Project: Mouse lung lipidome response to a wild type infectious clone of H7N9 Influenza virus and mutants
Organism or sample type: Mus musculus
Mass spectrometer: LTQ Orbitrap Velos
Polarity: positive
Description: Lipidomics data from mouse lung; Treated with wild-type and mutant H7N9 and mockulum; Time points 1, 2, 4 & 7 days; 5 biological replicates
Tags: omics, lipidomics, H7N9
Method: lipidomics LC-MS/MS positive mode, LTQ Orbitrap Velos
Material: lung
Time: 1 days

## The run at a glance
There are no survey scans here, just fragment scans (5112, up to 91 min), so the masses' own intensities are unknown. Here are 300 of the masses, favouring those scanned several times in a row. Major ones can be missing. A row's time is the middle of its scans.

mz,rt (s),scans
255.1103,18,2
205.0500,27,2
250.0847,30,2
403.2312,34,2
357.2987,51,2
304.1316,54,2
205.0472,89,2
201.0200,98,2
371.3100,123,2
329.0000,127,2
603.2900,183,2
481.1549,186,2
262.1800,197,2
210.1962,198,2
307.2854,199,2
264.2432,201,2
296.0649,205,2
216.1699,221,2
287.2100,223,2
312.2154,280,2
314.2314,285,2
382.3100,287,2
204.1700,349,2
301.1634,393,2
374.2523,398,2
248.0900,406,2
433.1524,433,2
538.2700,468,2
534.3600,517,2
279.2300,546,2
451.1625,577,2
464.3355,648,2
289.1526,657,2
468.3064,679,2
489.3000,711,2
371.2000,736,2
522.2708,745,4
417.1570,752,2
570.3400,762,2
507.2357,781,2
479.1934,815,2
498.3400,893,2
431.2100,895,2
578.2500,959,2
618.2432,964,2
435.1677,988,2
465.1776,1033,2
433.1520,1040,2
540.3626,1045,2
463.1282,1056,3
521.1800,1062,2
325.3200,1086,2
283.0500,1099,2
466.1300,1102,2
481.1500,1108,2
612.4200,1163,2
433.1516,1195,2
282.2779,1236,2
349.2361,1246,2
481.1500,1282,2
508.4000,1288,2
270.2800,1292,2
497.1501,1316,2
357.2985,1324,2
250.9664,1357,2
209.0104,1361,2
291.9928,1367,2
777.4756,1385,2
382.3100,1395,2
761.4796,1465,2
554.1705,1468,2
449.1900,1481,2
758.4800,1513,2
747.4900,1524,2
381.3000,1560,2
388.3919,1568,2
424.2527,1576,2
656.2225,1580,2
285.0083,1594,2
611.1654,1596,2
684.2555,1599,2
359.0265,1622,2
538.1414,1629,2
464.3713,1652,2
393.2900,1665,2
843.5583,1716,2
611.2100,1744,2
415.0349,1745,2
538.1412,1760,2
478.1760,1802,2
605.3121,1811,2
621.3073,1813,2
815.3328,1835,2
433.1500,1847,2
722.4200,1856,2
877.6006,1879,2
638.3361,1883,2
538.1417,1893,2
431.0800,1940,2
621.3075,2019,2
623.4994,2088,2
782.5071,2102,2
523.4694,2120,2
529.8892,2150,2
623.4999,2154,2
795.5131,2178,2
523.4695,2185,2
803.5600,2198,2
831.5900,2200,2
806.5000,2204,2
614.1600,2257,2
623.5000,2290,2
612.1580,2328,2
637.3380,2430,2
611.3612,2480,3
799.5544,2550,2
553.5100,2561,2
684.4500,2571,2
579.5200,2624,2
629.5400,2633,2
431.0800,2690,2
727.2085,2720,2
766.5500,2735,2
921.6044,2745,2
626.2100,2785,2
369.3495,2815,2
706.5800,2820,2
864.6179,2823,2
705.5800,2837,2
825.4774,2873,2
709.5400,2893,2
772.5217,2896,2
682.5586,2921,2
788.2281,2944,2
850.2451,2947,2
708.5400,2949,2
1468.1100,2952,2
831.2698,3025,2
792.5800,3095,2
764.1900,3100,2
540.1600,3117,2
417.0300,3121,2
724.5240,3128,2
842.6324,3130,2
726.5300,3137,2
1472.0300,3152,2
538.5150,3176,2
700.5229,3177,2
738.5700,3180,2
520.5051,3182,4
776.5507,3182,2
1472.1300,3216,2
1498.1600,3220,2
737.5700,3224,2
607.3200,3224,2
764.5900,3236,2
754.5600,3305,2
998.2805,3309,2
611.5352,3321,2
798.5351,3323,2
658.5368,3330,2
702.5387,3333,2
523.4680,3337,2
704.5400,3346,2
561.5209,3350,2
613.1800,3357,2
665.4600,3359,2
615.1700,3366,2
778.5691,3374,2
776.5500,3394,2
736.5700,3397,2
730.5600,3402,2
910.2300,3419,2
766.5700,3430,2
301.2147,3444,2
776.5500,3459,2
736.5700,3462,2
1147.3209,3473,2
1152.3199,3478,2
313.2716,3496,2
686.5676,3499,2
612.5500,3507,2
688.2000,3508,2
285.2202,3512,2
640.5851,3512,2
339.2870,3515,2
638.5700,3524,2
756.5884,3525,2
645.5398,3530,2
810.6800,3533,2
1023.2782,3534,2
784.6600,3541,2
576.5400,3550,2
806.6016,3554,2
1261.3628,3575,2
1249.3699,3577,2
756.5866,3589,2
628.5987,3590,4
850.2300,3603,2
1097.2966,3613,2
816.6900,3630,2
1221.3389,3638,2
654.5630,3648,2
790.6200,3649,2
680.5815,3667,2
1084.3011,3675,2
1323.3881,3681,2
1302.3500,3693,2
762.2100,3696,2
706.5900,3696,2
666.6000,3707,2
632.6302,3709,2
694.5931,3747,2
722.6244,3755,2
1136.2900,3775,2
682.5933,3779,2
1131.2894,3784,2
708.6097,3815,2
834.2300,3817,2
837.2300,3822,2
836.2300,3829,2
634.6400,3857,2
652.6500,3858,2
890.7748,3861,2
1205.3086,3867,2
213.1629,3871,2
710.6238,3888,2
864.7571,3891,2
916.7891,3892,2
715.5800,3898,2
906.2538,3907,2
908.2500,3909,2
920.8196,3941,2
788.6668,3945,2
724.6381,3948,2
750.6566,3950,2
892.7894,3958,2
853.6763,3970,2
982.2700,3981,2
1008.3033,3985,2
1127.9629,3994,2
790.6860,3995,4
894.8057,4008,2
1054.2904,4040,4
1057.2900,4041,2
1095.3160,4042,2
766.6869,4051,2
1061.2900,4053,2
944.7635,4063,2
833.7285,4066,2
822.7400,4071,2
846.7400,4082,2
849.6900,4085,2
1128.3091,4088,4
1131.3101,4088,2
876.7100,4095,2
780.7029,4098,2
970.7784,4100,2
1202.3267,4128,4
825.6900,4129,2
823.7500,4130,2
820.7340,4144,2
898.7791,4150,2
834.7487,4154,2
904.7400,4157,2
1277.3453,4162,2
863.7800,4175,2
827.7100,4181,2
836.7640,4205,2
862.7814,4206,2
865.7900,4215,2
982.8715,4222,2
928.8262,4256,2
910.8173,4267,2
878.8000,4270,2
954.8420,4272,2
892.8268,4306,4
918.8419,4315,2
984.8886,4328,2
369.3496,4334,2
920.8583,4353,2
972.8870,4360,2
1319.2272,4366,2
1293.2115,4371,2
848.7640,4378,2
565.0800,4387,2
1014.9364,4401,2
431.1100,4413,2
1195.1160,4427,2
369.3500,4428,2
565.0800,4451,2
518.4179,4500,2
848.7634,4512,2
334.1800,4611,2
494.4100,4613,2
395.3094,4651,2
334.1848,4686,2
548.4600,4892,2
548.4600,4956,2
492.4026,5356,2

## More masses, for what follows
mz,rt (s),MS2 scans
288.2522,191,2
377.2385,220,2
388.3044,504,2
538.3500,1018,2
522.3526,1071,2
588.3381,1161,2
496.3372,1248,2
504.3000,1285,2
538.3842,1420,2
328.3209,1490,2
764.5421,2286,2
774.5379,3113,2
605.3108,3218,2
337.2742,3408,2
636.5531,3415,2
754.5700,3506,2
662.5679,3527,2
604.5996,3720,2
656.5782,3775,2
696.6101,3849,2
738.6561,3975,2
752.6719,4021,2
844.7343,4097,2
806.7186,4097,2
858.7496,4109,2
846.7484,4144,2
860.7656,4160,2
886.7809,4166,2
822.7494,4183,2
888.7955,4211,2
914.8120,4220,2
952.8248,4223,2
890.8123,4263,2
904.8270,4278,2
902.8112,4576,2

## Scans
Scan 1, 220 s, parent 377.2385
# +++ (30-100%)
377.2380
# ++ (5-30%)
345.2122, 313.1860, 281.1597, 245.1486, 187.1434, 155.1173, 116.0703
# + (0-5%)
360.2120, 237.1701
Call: Tentatively COC(=O)NCCCNCCCCN(CCCNC(=O)OC)C(=O)OC (C16H32N4O6, [M+H]+). Confidence 0.70.
Possible structures for C16H32N4O6 [M+H]+ (probability):
- 0.70 COC(=O)NCCCNCCCCN(CCCNC(=O)OC)C(=O)OC
- 0.30 none of these
Assigned peaks:
- 116.0703 C5H10NO2+
- 155.1173 C8H15N2O+
- 187.1434 C9H19N2O2+
- 245.1486 C11H21N2O4+
- 281.1597 C13H21N4O3+
- 313.1860 C14H25N4O4+
- 345.2122 C15H29N4O5+
- 360.2120 C16H30N3O6+
- 377.2380 C16H33N4O6+ precursor

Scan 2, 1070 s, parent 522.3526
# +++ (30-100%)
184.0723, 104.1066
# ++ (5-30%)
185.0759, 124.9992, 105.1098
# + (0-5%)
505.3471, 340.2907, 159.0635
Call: [M+H]+ of LPC 18:1, C26H52NO7P (rule-based lipid annotation).
Assigned peaks:
- 104.1066 C5H14NO+
- 124.9992 C2H6O4P+
- 184.0723 C5H15NO4P+

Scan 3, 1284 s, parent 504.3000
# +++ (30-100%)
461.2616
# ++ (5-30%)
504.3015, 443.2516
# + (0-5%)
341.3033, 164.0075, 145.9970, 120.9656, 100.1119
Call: Lipid LPE 18:0 (C23H48NO7P, [M+Na]+); chains and positions are not fixed. Confidence 0.95.
Assigned peaks:
- 341.3033 C21H41O3+
- 443.2516 C21H41NaO6P+
- 461.2616 C21H43NaO7P+
- 504.3015 C23H48NNaO7P+ precursor

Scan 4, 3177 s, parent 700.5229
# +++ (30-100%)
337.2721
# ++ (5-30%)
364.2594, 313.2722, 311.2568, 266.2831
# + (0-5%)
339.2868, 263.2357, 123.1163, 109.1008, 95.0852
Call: C39H74NO7P, seen as [M+H]+: PE O-34:3. Sum composition; the individual chains are not resolved. (ether phosphatidylethanolamine).
Assigned peaks:
- 95.0852 C7H11+
- 109.1008 C8H13+
- 123.1163 C9H15+
- 263.2357 C18H31O+
- 266.2831 C18H36N+
- 311.2568 C19H35O3+
- 313.2722 C19H37O3+
- 337.2721 C21H37O3+
- 339.2868 C21H39O3+
- 364.2594 C18H39NO4P+

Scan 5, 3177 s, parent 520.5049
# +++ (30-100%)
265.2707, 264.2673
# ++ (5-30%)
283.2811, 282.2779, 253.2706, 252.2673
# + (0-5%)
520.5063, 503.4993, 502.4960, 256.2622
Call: The fragments point to ceramide: Cer 18:1;O2/16:0, C34H67NO3, [M+H-H2O]+.
Assigned peaks:
- 252.2673 C17H34N+
- 264.2673 C18H34N+
- 282.2779 C18H36NO+
- 520.5063 C34H66NO2+ precursor

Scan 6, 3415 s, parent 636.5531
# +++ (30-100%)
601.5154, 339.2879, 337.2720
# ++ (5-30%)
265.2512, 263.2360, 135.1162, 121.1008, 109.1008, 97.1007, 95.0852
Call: DG 18:1_18:2, C39H70O5, [M+NH4]+; diacylglycerol by its class-specific fragments.
Assigned peaks:
- 95.0852 C7H11+
- 97.1007 C7H13+
- 109.1008 C8H13+
- 121.1008 C9H13+
- 135.1162 C10H15+
- 263.2360 C18H31O+
- 265.2512 C18H33O+
- 337.2720 C21H37O3+
- 339.2879 C21H39O3+
- 601.5154 C39H69O4+

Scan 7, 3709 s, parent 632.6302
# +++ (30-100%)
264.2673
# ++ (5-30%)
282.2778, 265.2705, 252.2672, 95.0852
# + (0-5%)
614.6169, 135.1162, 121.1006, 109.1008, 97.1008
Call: ceramide; Cer 18:1;O2/24:0; C42H83NO3; [M+H-H2O]+.
Assigned peaks:
- 95.0852 C7H11+
- 109.1008 C8H13+
- 252.2672 C17H34N+
- 264.2673 C18H34N+
- 282.2778 C18H36NO+

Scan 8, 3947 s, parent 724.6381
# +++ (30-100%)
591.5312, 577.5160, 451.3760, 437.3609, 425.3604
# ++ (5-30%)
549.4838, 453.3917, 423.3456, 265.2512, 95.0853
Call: Level 3: TG 41:1 | C44H82O6 | [M+NH4]+.
Assigned peaks:
- 95.0853 C7H11+
- 265.2512 C18H33O+
- 423.3456 C26H47O4+
- 425.3604 C26H49O4+
- 437.3609 C27H49O4+
- 451.3760 C28H51O4+
- 453.3917 C28H53O4+
- 549.4838 C35H65O4+
- 577.5160 C37H69O4+
- 591.5312 C38H71O4+

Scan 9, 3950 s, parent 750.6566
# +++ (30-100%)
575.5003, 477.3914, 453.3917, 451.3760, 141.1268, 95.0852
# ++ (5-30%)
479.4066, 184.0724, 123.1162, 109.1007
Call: Level 3: TG 43:2 | C46H84O6 | [M+NH4]+.
Assigned peaks:
- 95.0852 C7H11+
- 109.1007 C8H13+
- 123.1162 C9H15+
- 141.1268 C9H17O+
- 451.3760 C28H51O4+
- 453.3917 C28H53O4+
- 477.3914 C30H53O4+
- 479.4066 C30H55O4+
- 575.5003 C37H67O4+

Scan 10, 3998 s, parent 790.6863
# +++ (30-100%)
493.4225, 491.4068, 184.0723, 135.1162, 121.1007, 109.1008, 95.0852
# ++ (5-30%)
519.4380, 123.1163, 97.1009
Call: Level 3: TG 46:3 | C49H88O6 | [M+NH4]+.
Assigned peaks:
- 95.0852 C7H11+
- 97.1009 C7H13+
- 109.1008 C8H13+
- 121.1007 C9H13+
- 123.1163 C9H15+
- 135.1162 C10H15+
- 491.4068 C31H55O4+
- 493.4225 C31H57O4+
- 519.4380 C33H59O4+

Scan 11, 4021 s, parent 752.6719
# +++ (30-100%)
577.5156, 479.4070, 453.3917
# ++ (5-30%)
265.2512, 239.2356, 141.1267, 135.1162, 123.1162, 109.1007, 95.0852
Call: Lipid: TG 43:1 (C46H86O6, [M+NH4]+).
Assigned peaks:
- 95.0852 C7H11+
- 109.1007 C8H13+
- 123.1162 C9H15+
- 135.1162 C10H15+
- 141.1267 C9H17O+
- 239.2356 C16H31O+
- 265.2512 C18H33O+
- 453.3917 C28H53O4+
- 479.4070 C30H55O4+
- 577.5156 C37H69O4+

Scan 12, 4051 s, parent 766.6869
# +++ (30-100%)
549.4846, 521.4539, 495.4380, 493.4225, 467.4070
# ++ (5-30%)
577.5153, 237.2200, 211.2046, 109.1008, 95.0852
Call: Lipid: TG 44:1 (C47H88O6, [M+NH4]+).
Assigned peaks:
- 95.0852 C7H11+
- 109.1008 C8H13+
- 211.2046 C14H27O+
- 237.2200 C16H29O+
- 467.4070 C29H55O4+
- 493.4225 C31H57O4+
- 495.4380 C31H59O4+
- 521.4539 C33H61O4+
- 549.4846 C35H65O4+
- 577.5153 C37H69O4+

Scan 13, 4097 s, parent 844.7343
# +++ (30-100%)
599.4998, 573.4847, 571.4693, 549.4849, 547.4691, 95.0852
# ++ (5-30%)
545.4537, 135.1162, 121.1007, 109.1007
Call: Level 3: TG 50:4 | C53H94O6 | [M+NH4]+.
Assigned peaks:
- 95.0852 C7H11+
- 109.1007 C8H13+
- 121.1007 C9H13+
- 135.1162 C10H15+
- 545.4537 C35H61O4+
- 547.4691 C35H63O4+
- 549.4849 C35H65O4+
- 571.4693 C37H63O4+
- 573.4847 C37H65O4+
- 599.4998 C39H67O4+

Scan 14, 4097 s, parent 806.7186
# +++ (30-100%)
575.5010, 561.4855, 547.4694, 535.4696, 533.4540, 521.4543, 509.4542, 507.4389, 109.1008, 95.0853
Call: [M+NH4]+ of TG 47:2, C50H92O6 (rule-based lipid annotation). Only the total of carbons and double bonds is known.
Assigned peaks:
- 95.0853 C7H11+
- 109.1008 C8H13+
- 507.4389 C32H59O4+
- 509.4542 C32H61O4+
- 521.4543 C33H61O4+
- 533.4540 C34H61O4+
- 535.4696 C34H63O4+
- 547.4694 C35H63O4+
- 561.4855 C36H65O4+
- 575.5010 C37H67O4+

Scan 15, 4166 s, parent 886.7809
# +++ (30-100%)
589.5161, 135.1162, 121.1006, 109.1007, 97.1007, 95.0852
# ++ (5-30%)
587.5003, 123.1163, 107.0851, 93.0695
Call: Level 3: TG 53:4 | C56H100O6 | [M+NH4]+.
Assigned peaks:
- 93.0695 C7H9+
- 95.0852 C7H11+
- 97.1007 C7H13+
- 107.0851 C8H11+
- 109.1007 C8H13+
- 121.1006 C9H13+
- 123.1163 C9H15+
- 135.1162 C10H15+
- 587.5003 C38H67O4+
- 589.5161 C38H69O4+

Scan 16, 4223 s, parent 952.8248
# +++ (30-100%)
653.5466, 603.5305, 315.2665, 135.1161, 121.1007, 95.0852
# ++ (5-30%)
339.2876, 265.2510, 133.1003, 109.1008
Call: Level 3: TG 58:6 | C61H106O6 | [M+NH4]+. Only the total of carbons and double bonds is known.
Assigned peaks:
- 95.0852 C7H11+
- 109.1008 C8H13+
- 121.1007 C9H13+
- 133.1003 C10H13+
- 135.1161 C10H15+
- 265.2510 C18H33O+
- 315.2665 C22H35O+
- 339.2876 C21H39O3+
- 603.5305 C39H71O4+
- 653.5466 C43H73O4+

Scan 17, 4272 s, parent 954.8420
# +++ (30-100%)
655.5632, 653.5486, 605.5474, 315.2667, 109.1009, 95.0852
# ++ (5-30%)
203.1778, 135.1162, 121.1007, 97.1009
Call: Lipid: TG 58:5 (C61H108O6, [M+NH4]+). Sum composition; the individual chains are not resolved.
Assigned peaks:
- 95.0852 C7H11+
- 97.1009 C7H13+
- 109.1009 C8H13+
- 121.1007 C9H13+
- 135.1162 C10H15+
- 203.1778 C15H23+
- 315.2667 C22H35O+
- 605.5474 C39H73O4+
- 653.5486 C43H73O4+
- 655.5632 C43H75O4+

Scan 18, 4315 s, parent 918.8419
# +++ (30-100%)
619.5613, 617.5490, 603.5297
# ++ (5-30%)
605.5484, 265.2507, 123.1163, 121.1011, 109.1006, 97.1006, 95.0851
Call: [M+NH4]+ of TG 55:2, C58H108O6 (rule-based lipid annotation).
Assigned peaks:
- 95.0851 C7H11+
- 97.1006 C7H13+
- 109.1006 C8H13+
- 121.1011 C9H13+
- 123.1163 C9H15+
- 265.2507 C18H33O+
- 603.5297 C39H71O4+
- 605.5484 C39H73O4+
- 617.5490 C40H73O4+
- 619.5613 C40H75O4+

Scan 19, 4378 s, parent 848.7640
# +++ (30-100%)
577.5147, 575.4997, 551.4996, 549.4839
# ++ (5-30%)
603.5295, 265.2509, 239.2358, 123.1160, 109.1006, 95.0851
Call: Level 3: TG 50:2 | C53H98O6 | [M+NH4]+.
Assigned peaks:
- 95.0851 C7H11+
- 109.1006 C8H13+
- 123.1160 C9H15+
- 239.2358 C16H31O+
- 265.2509 C18H33O+
- 549.4839 C35H65O4+
- 551.4996 C35H67O4+
- 575.4997 C37H67O4+
- 577.5147 C37H69O4+
- 603.5295 C39H71O4+

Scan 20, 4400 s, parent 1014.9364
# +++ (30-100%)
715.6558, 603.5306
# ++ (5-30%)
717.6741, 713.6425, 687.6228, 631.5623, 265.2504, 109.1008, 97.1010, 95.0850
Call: [M+NH4]+ of TG 62:3, C65H120O6 (rule-based lipid annotation).
Assigned peaks:
- 95.0850 C7H11+
- 97.1010 C7H13+
- 109.1008 C8H13+
- 265.2504 C18H33O+
- 603.5306 C39H71O4+
- 631.5623 C41H75O4+
- 687.6228 C45H83O4+
- 713.6425 C47H85O4+
- 715.6558 C47H87O4+
- 717.6741 C47H89O4+

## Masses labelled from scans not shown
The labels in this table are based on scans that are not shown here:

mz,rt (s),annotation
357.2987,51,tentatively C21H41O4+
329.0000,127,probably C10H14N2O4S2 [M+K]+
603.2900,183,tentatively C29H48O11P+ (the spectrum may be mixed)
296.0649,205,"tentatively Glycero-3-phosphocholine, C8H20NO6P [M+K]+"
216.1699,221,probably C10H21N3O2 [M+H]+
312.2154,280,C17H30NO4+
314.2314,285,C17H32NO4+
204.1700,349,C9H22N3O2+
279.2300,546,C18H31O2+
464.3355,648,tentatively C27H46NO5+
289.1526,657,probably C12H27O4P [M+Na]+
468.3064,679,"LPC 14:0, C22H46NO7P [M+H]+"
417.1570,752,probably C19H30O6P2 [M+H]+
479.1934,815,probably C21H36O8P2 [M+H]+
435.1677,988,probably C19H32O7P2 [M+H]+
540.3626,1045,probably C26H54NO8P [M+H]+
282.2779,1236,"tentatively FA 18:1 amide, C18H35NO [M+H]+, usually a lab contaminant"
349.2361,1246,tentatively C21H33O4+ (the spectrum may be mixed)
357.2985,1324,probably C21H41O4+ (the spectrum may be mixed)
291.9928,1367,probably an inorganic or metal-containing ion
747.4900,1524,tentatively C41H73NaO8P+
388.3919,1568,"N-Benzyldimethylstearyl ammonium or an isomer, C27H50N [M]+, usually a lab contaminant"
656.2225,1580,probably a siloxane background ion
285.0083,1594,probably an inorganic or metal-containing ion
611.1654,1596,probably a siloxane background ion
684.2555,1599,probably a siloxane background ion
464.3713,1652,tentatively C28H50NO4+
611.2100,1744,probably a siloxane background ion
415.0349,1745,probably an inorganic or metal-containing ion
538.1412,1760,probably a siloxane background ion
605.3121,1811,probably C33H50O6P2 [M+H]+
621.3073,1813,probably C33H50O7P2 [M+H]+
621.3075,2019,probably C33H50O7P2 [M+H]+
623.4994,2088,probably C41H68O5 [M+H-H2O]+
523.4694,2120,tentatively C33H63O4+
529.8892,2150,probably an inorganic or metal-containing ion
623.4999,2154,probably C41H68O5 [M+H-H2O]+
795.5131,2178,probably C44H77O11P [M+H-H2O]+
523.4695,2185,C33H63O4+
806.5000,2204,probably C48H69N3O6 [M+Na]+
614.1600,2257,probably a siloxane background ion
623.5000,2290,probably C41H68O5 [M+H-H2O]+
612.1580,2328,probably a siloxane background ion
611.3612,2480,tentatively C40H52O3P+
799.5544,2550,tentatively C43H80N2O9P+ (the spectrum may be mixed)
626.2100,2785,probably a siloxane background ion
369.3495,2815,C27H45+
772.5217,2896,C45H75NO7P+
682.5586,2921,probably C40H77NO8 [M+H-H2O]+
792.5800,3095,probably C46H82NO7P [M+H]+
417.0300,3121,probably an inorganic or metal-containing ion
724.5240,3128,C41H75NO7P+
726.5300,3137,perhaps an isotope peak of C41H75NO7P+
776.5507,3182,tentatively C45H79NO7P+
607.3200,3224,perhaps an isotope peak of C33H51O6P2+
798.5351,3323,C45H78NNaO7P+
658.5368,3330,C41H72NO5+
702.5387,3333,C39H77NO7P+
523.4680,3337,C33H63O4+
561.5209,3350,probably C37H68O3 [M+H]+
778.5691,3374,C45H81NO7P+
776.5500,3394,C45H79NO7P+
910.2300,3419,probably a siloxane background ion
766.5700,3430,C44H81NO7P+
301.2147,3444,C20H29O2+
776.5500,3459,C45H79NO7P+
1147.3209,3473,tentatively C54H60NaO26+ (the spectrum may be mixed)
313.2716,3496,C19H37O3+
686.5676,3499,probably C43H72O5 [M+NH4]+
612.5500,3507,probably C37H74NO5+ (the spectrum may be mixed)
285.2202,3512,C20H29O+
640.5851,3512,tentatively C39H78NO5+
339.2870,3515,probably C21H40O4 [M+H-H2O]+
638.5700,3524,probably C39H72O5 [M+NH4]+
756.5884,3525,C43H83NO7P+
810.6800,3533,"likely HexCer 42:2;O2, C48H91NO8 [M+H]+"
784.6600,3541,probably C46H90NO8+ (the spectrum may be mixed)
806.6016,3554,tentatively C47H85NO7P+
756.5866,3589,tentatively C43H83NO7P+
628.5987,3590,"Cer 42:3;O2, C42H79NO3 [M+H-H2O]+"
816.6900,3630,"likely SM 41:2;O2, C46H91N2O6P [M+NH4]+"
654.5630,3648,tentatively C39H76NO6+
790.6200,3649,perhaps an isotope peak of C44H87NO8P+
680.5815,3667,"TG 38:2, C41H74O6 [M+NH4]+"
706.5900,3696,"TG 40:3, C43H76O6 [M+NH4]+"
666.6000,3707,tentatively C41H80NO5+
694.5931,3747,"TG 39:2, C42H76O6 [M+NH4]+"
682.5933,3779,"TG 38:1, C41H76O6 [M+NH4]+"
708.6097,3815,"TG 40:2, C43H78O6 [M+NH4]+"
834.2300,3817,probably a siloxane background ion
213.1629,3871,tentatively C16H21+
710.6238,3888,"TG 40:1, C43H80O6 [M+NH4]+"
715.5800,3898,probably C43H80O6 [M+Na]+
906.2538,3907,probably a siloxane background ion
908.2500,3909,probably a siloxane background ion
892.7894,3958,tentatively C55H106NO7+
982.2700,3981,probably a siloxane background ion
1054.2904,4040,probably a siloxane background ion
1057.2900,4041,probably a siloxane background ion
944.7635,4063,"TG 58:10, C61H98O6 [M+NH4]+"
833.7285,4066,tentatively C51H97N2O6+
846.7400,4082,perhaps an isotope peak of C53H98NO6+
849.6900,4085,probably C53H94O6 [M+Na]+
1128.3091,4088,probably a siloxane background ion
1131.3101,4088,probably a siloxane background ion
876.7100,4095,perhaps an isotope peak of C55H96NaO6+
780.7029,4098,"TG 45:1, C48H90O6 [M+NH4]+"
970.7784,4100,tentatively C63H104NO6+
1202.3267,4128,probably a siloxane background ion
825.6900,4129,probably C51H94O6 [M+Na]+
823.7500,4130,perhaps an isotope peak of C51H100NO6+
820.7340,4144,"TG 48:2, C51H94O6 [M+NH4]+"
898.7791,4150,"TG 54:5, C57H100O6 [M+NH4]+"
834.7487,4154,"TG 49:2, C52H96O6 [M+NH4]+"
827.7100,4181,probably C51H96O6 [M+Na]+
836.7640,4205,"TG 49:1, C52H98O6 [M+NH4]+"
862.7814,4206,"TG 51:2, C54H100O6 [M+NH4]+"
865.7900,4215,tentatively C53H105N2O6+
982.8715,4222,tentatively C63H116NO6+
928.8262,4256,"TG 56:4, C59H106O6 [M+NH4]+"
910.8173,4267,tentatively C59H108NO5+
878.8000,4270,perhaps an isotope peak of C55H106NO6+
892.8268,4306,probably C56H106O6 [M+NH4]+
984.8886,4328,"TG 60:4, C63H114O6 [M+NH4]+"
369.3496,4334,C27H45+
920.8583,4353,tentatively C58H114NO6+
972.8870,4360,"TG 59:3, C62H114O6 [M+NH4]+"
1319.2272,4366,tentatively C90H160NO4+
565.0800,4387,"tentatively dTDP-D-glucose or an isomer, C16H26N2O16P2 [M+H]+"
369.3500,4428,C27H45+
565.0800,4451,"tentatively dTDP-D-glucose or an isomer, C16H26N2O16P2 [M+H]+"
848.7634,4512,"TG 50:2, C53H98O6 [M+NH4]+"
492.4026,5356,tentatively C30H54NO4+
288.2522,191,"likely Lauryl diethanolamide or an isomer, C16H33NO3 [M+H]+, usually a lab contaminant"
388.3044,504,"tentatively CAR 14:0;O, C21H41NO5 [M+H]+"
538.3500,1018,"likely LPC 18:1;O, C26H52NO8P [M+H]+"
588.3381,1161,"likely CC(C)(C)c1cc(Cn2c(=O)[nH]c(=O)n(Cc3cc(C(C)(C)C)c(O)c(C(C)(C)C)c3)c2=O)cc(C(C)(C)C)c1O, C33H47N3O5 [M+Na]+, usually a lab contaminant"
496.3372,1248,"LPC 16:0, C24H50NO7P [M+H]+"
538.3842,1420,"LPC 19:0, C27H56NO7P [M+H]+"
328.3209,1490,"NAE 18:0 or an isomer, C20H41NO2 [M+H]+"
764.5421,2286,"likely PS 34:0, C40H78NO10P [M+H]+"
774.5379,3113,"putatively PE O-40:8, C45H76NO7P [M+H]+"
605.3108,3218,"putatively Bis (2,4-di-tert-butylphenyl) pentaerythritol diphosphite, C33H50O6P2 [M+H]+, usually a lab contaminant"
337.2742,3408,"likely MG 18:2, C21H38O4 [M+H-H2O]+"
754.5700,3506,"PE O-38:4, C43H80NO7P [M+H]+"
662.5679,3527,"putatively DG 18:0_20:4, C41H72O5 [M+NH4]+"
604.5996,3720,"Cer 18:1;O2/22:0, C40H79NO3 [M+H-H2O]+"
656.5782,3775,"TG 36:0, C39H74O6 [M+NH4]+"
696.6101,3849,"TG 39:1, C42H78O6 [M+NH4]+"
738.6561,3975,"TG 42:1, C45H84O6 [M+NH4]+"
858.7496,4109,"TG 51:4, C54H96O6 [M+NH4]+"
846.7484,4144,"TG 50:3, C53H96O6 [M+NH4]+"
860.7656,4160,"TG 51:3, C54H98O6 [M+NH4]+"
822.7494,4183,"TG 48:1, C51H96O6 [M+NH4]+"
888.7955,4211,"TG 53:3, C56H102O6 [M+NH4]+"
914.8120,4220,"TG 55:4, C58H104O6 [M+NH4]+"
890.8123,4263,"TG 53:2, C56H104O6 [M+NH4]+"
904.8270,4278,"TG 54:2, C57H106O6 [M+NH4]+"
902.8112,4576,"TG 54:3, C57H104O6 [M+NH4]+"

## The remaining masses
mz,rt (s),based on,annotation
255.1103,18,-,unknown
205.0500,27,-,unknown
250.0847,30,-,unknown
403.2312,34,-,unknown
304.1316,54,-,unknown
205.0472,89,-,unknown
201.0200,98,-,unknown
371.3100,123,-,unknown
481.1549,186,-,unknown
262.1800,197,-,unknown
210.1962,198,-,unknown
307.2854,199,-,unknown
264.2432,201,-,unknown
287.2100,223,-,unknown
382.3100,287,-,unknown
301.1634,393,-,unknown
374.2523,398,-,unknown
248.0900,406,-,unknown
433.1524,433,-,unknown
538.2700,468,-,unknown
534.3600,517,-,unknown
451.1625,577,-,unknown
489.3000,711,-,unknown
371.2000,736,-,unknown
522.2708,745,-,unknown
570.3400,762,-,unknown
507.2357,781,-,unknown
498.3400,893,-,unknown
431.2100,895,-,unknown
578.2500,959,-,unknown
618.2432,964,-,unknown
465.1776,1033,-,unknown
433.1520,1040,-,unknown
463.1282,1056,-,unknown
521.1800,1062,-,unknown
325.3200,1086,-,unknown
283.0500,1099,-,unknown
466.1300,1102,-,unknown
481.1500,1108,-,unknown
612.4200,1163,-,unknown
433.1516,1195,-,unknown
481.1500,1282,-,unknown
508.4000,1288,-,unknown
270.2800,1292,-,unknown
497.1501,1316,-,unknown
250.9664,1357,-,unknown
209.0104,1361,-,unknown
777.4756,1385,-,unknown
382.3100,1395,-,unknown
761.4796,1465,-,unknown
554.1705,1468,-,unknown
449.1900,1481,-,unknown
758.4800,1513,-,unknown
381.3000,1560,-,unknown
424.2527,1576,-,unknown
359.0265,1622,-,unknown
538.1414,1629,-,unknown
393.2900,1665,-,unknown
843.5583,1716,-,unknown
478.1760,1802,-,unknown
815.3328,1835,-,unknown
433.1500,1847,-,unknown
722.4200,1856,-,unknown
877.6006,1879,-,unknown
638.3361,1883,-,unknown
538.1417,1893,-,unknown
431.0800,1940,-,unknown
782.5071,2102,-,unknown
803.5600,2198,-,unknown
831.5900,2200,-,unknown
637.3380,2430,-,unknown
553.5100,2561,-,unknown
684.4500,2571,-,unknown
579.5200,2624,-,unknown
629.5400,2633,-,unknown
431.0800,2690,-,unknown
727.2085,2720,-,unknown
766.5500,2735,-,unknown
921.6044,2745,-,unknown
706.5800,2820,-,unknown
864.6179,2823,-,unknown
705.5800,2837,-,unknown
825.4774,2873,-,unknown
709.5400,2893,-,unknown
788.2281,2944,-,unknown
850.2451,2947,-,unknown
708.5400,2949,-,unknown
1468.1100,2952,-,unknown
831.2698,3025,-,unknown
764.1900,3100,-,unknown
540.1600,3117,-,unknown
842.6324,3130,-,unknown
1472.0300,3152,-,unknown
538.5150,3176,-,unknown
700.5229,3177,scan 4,"putatively PE O-34:3, C39H74NO7P [M+H]+"
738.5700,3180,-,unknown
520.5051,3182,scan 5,"Cer 18:1;O2/16:0, C34H67NO3 [M+H-H2O]+"
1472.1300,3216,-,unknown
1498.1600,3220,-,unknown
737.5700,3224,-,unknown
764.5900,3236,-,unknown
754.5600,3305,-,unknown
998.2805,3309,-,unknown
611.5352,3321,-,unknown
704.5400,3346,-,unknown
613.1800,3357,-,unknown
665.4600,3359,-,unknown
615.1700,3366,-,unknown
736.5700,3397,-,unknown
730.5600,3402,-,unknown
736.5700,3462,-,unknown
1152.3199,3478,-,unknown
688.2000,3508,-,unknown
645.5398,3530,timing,probably [M+H]+ of the molecule that gives 662.5679 (putatively DG 18:0_20:4)
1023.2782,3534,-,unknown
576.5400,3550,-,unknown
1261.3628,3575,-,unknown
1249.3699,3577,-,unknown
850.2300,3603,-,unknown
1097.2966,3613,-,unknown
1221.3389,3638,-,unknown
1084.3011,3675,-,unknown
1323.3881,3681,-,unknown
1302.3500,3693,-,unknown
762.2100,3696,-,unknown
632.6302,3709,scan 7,"Cer 18:1;O2/24:0, C42H83NO3 [M+H-H2O]+"
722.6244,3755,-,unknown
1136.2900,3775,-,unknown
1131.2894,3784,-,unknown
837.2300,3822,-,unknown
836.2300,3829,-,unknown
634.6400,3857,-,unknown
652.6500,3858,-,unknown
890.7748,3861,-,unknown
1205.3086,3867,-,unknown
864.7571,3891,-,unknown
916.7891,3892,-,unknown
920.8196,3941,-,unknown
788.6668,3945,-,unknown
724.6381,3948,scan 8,"TG 41:1, C44H82O6 [M+NH4]+"
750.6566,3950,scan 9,"TG 43:2, C46H84O6 [M+NH4]+"
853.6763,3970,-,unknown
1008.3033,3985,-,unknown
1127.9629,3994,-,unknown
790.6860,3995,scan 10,"TG 46:3, C49H88O6 [M+NH4]+"
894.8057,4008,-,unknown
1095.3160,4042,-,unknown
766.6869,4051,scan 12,"TG 44:1, C47H88O6 [M+NH4]+"
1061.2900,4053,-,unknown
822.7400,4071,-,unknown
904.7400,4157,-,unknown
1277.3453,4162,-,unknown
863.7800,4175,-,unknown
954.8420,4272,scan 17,"TG 58:5, C61H108O6 [M+NH4]+"
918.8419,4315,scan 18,"TG 55:2, C58H108O6 [M+NH4]+"
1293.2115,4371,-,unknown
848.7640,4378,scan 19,"TG 50:2, C53H98O6 [M+NH4]+"
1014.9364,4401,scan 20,"TG 62:3, C65H120O6 [M+NH4]+"
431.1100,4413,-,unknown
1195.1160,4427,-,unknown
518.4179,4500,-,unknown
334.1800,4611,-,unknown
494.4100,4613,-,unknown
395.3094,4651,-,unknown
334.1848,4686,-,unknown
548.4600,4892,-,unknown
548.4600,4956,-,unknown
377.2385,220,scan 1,"tentatively COC(=O)NCCCNCCCCN(CCCNC(=O)OC)C(=O)OC, C16H32N4O6 [M+H]+"
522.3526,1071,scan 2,"LPC 18:1, C26H52NO7P [M+H]+"
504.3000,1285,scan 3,"LPE 18:0, C23H48NO7P [M+Na]+"
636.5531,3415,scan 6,"DG 18:1_18:2, C39H70O5 [M+NH4]+"
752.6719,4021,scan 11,"TG 43:1, C46H86O6 [M+NH4]+"
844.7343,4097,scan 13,"TG 50:4, C53H94O6 [M+NH4]+"
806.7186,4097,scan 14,"TG 47:2, C50H92O6 [M+NH4]+"
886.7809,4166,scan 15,"TG 53:4, C56H100O6 [M+NH4]+"
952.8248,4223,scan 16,"TG 58:6, C61H106O6 [M+NH4]+"

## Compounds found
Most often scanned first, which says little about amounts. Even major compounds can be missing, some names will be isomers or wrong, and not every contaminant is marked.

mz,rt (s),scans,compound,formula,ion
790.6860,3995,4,TG 46:3,C49H88O6,[M+NH4]+
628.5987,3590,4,Cer 42:3;O2,C42H79NO3,[M+H-H2O]+
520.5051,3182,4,Cer 18:1;O2/16:0,C34H67NO3,[M+H-H2O]+
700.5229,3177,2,putatively PE O-34:3,C39H74NO7P,[M+H]+
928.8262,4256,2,TG 56:4,C59H106O6,[M+NH4]+
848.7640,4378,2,TG 50:2,C53H98O6,[M+NH4]+
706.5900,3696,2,TG 40:3,C43H76O6,[M+NH4]+
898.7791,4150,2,TG 54:5,C57H100O6,[M+NH4]+
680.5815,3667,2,TG 38:2,C41H74O6,[M+NH4]+
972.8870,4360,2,TG 59:3,C62H114O6,[M+NH4]+
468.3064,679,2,LPC 14:0,C22H46NO7P,[M+H]+
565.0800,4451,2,tentatively dTDP-D-glucose or an isomer,C16H26N2O16P2,[M+H]+
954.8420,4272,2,TG 58:5,C61H108O6,[M+NH4]+
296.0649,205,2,tentatively Glycero-3-phosphocholine,C8H20NO6P,[M+K]+
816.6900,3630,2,likely SM 41:2;O2,C46H91N2O6P,[M+NH4]+
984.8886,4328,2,TG 60:4,C63H114O6,[M+NH4]+
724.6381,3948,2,TG 41:1,C44H82O6,[M+NH4]+
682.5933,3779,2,TG 38:1,C41H76O6,[M+NH4]+
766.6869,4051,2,TG 44:1,C47H88O6,[M+NH4]+
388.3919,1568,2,"N-Benzyldimethylstearyl ammonium or an isomer, usually a lab contaminant",C27H50N,[M]+
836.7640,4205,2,TG 49:1,C52H98O6,[M+NH4]+
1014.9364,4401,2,TG 62:3,C65H120O6,[M+NH4]+
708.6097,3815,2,TG 40:2,C43H78O6,[M+NH4]+
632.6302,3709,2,Cer 18:1;O2/24:0,C42H83NO3,[M+H-H2O]+
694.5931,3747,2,TG 39:2,C42H76O6,[M+NH4]+
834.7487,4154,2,TG 49:2,C52H96O6,[M+NH4]+
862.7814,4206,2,TG 51:2,C54H100O6,[M+NH4]+
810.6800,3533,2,likely HexCer 42:2;O2,C48H91NO8,[M+H]+
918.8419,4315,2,TG 55:2,C58H108O6,[M+NH4]+
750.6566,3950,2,TG 43:2,C46H84O6,[M+NH4]+
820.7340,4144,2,TG 48:2,C51H94O6,[M+NH4]+
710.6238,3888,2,TG 40:1,C43H80O6,[M+NH4]+
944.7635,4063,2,TG 58:10,C61H98O6,[M+NH4]+
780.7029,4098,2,TG 45:1,C48H90O6,[M+NH4]+
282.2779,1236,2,"tentatively FA 18:1 amide, usually a lab contaminant",C18H35NO,[M+H]+
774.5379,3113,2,putatively PE O-40:8,C45H76NO7P,[M+H]+
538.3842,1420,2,LPC 19:0,C27H56NO7P,[M+H]+
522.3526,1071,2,LPC 18:1,C26H52NO7P,[M+H]+
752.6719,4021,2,TG 43:1,C46H86O6,[M+NH4]+
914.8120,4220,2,TG 55:4,C58H104O6,[M+NH4]+
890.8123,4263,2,TG 53:2,C56H104O6,[M+NH4]+
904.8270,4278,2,TG 54:2,C57H106O6,[M+NH4]+
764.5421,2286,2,likely PS 34:0,C40H78NO10P,[M+H]+
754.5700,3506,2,PE O-38:4,C43H80NO7P,[M+H]+
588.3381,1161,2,"likely CC(C)(C)c1cc(Cn2c(=O)[nH]c(=O)n(Cc3cc(C(C)(C)C)c(O)c(C(C)(C)C)c3)c2=O)cc(C(C)(C)C)c1O, usually a lab contaminant",C33H47N3O5,[M+Na]+
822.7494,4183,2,TG 48:1,C51H96O6,[M+NH4]+
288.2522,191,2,"likely Lauryl diethanolamide or an isomer, usually a lab contaminant",C16H33NO3,[M+H]+
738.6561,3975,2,TG 42:1,C45H84O6,[M+NH4]+
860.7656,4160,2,TG 51:3,C54H98O6,[M+NH4]+
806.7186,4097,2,TG 47:2,C50H92O6,[M+NH4]+
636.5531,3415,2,DG 18:1_18:2,C39H70O5,[M+NH4]+
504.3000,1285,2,LPE 18:0,C23H48NO7P,[M+Na]+
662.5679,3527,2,putatively DG 18:0_20:4,C41H72O5,[M+NH4]+
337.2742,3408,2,likely MG 18:2,C21H38O4,[M+H-H2O]+
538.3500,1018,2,likely LPC 18:1;O,C26H52NO8P,[M+H]+
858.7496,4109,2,TG 51:4,C54H96O6,[M+NH4]+
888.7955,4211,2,TG 53:3,C56H102O6,[M+NH4]+
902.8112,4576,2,TG 54:3,C57H104O6,[M+NH4]+
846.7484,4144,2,TG 50:3,C53H96O6,[M+NH4]+
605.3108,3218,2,"putatively Bis (2,4-di-tert-butylphenyl) pentaerythritol diphosphite, usually a lab contaminant",C33H50O6P2,[M+H]+
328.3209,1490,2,NAE 18:0 or an isomer,C20H41NO2,[M+H]+
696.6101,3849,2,TG 39:1,C42H78O6,[M+NH4]+
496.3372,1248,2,LPC 16:0,C24H50NO7P,[M+H]+
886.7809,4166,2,TG 53:4,C56H100O6,[M+NH4]+
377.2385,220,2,tentatively COC(=O)NCCCNCCCCN(CCCNC(=O)OC)C(=O)OC,C16H32N4O6,[M+H]+
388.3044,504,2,tentatively CAR 14:0;O,C21H41NO5,[M+H]+
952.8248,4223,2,TG 58:6,C61H106O6,[M+NH4]+
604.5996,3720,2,Cer 18:1;O2/22:0,C40H79NO3,[M+H-H2O]+
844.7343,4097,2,TG 50:4,C53H94O6,[M+NH4]+
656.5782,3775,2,TG 36:0,C39H74O6,[M+NH4]+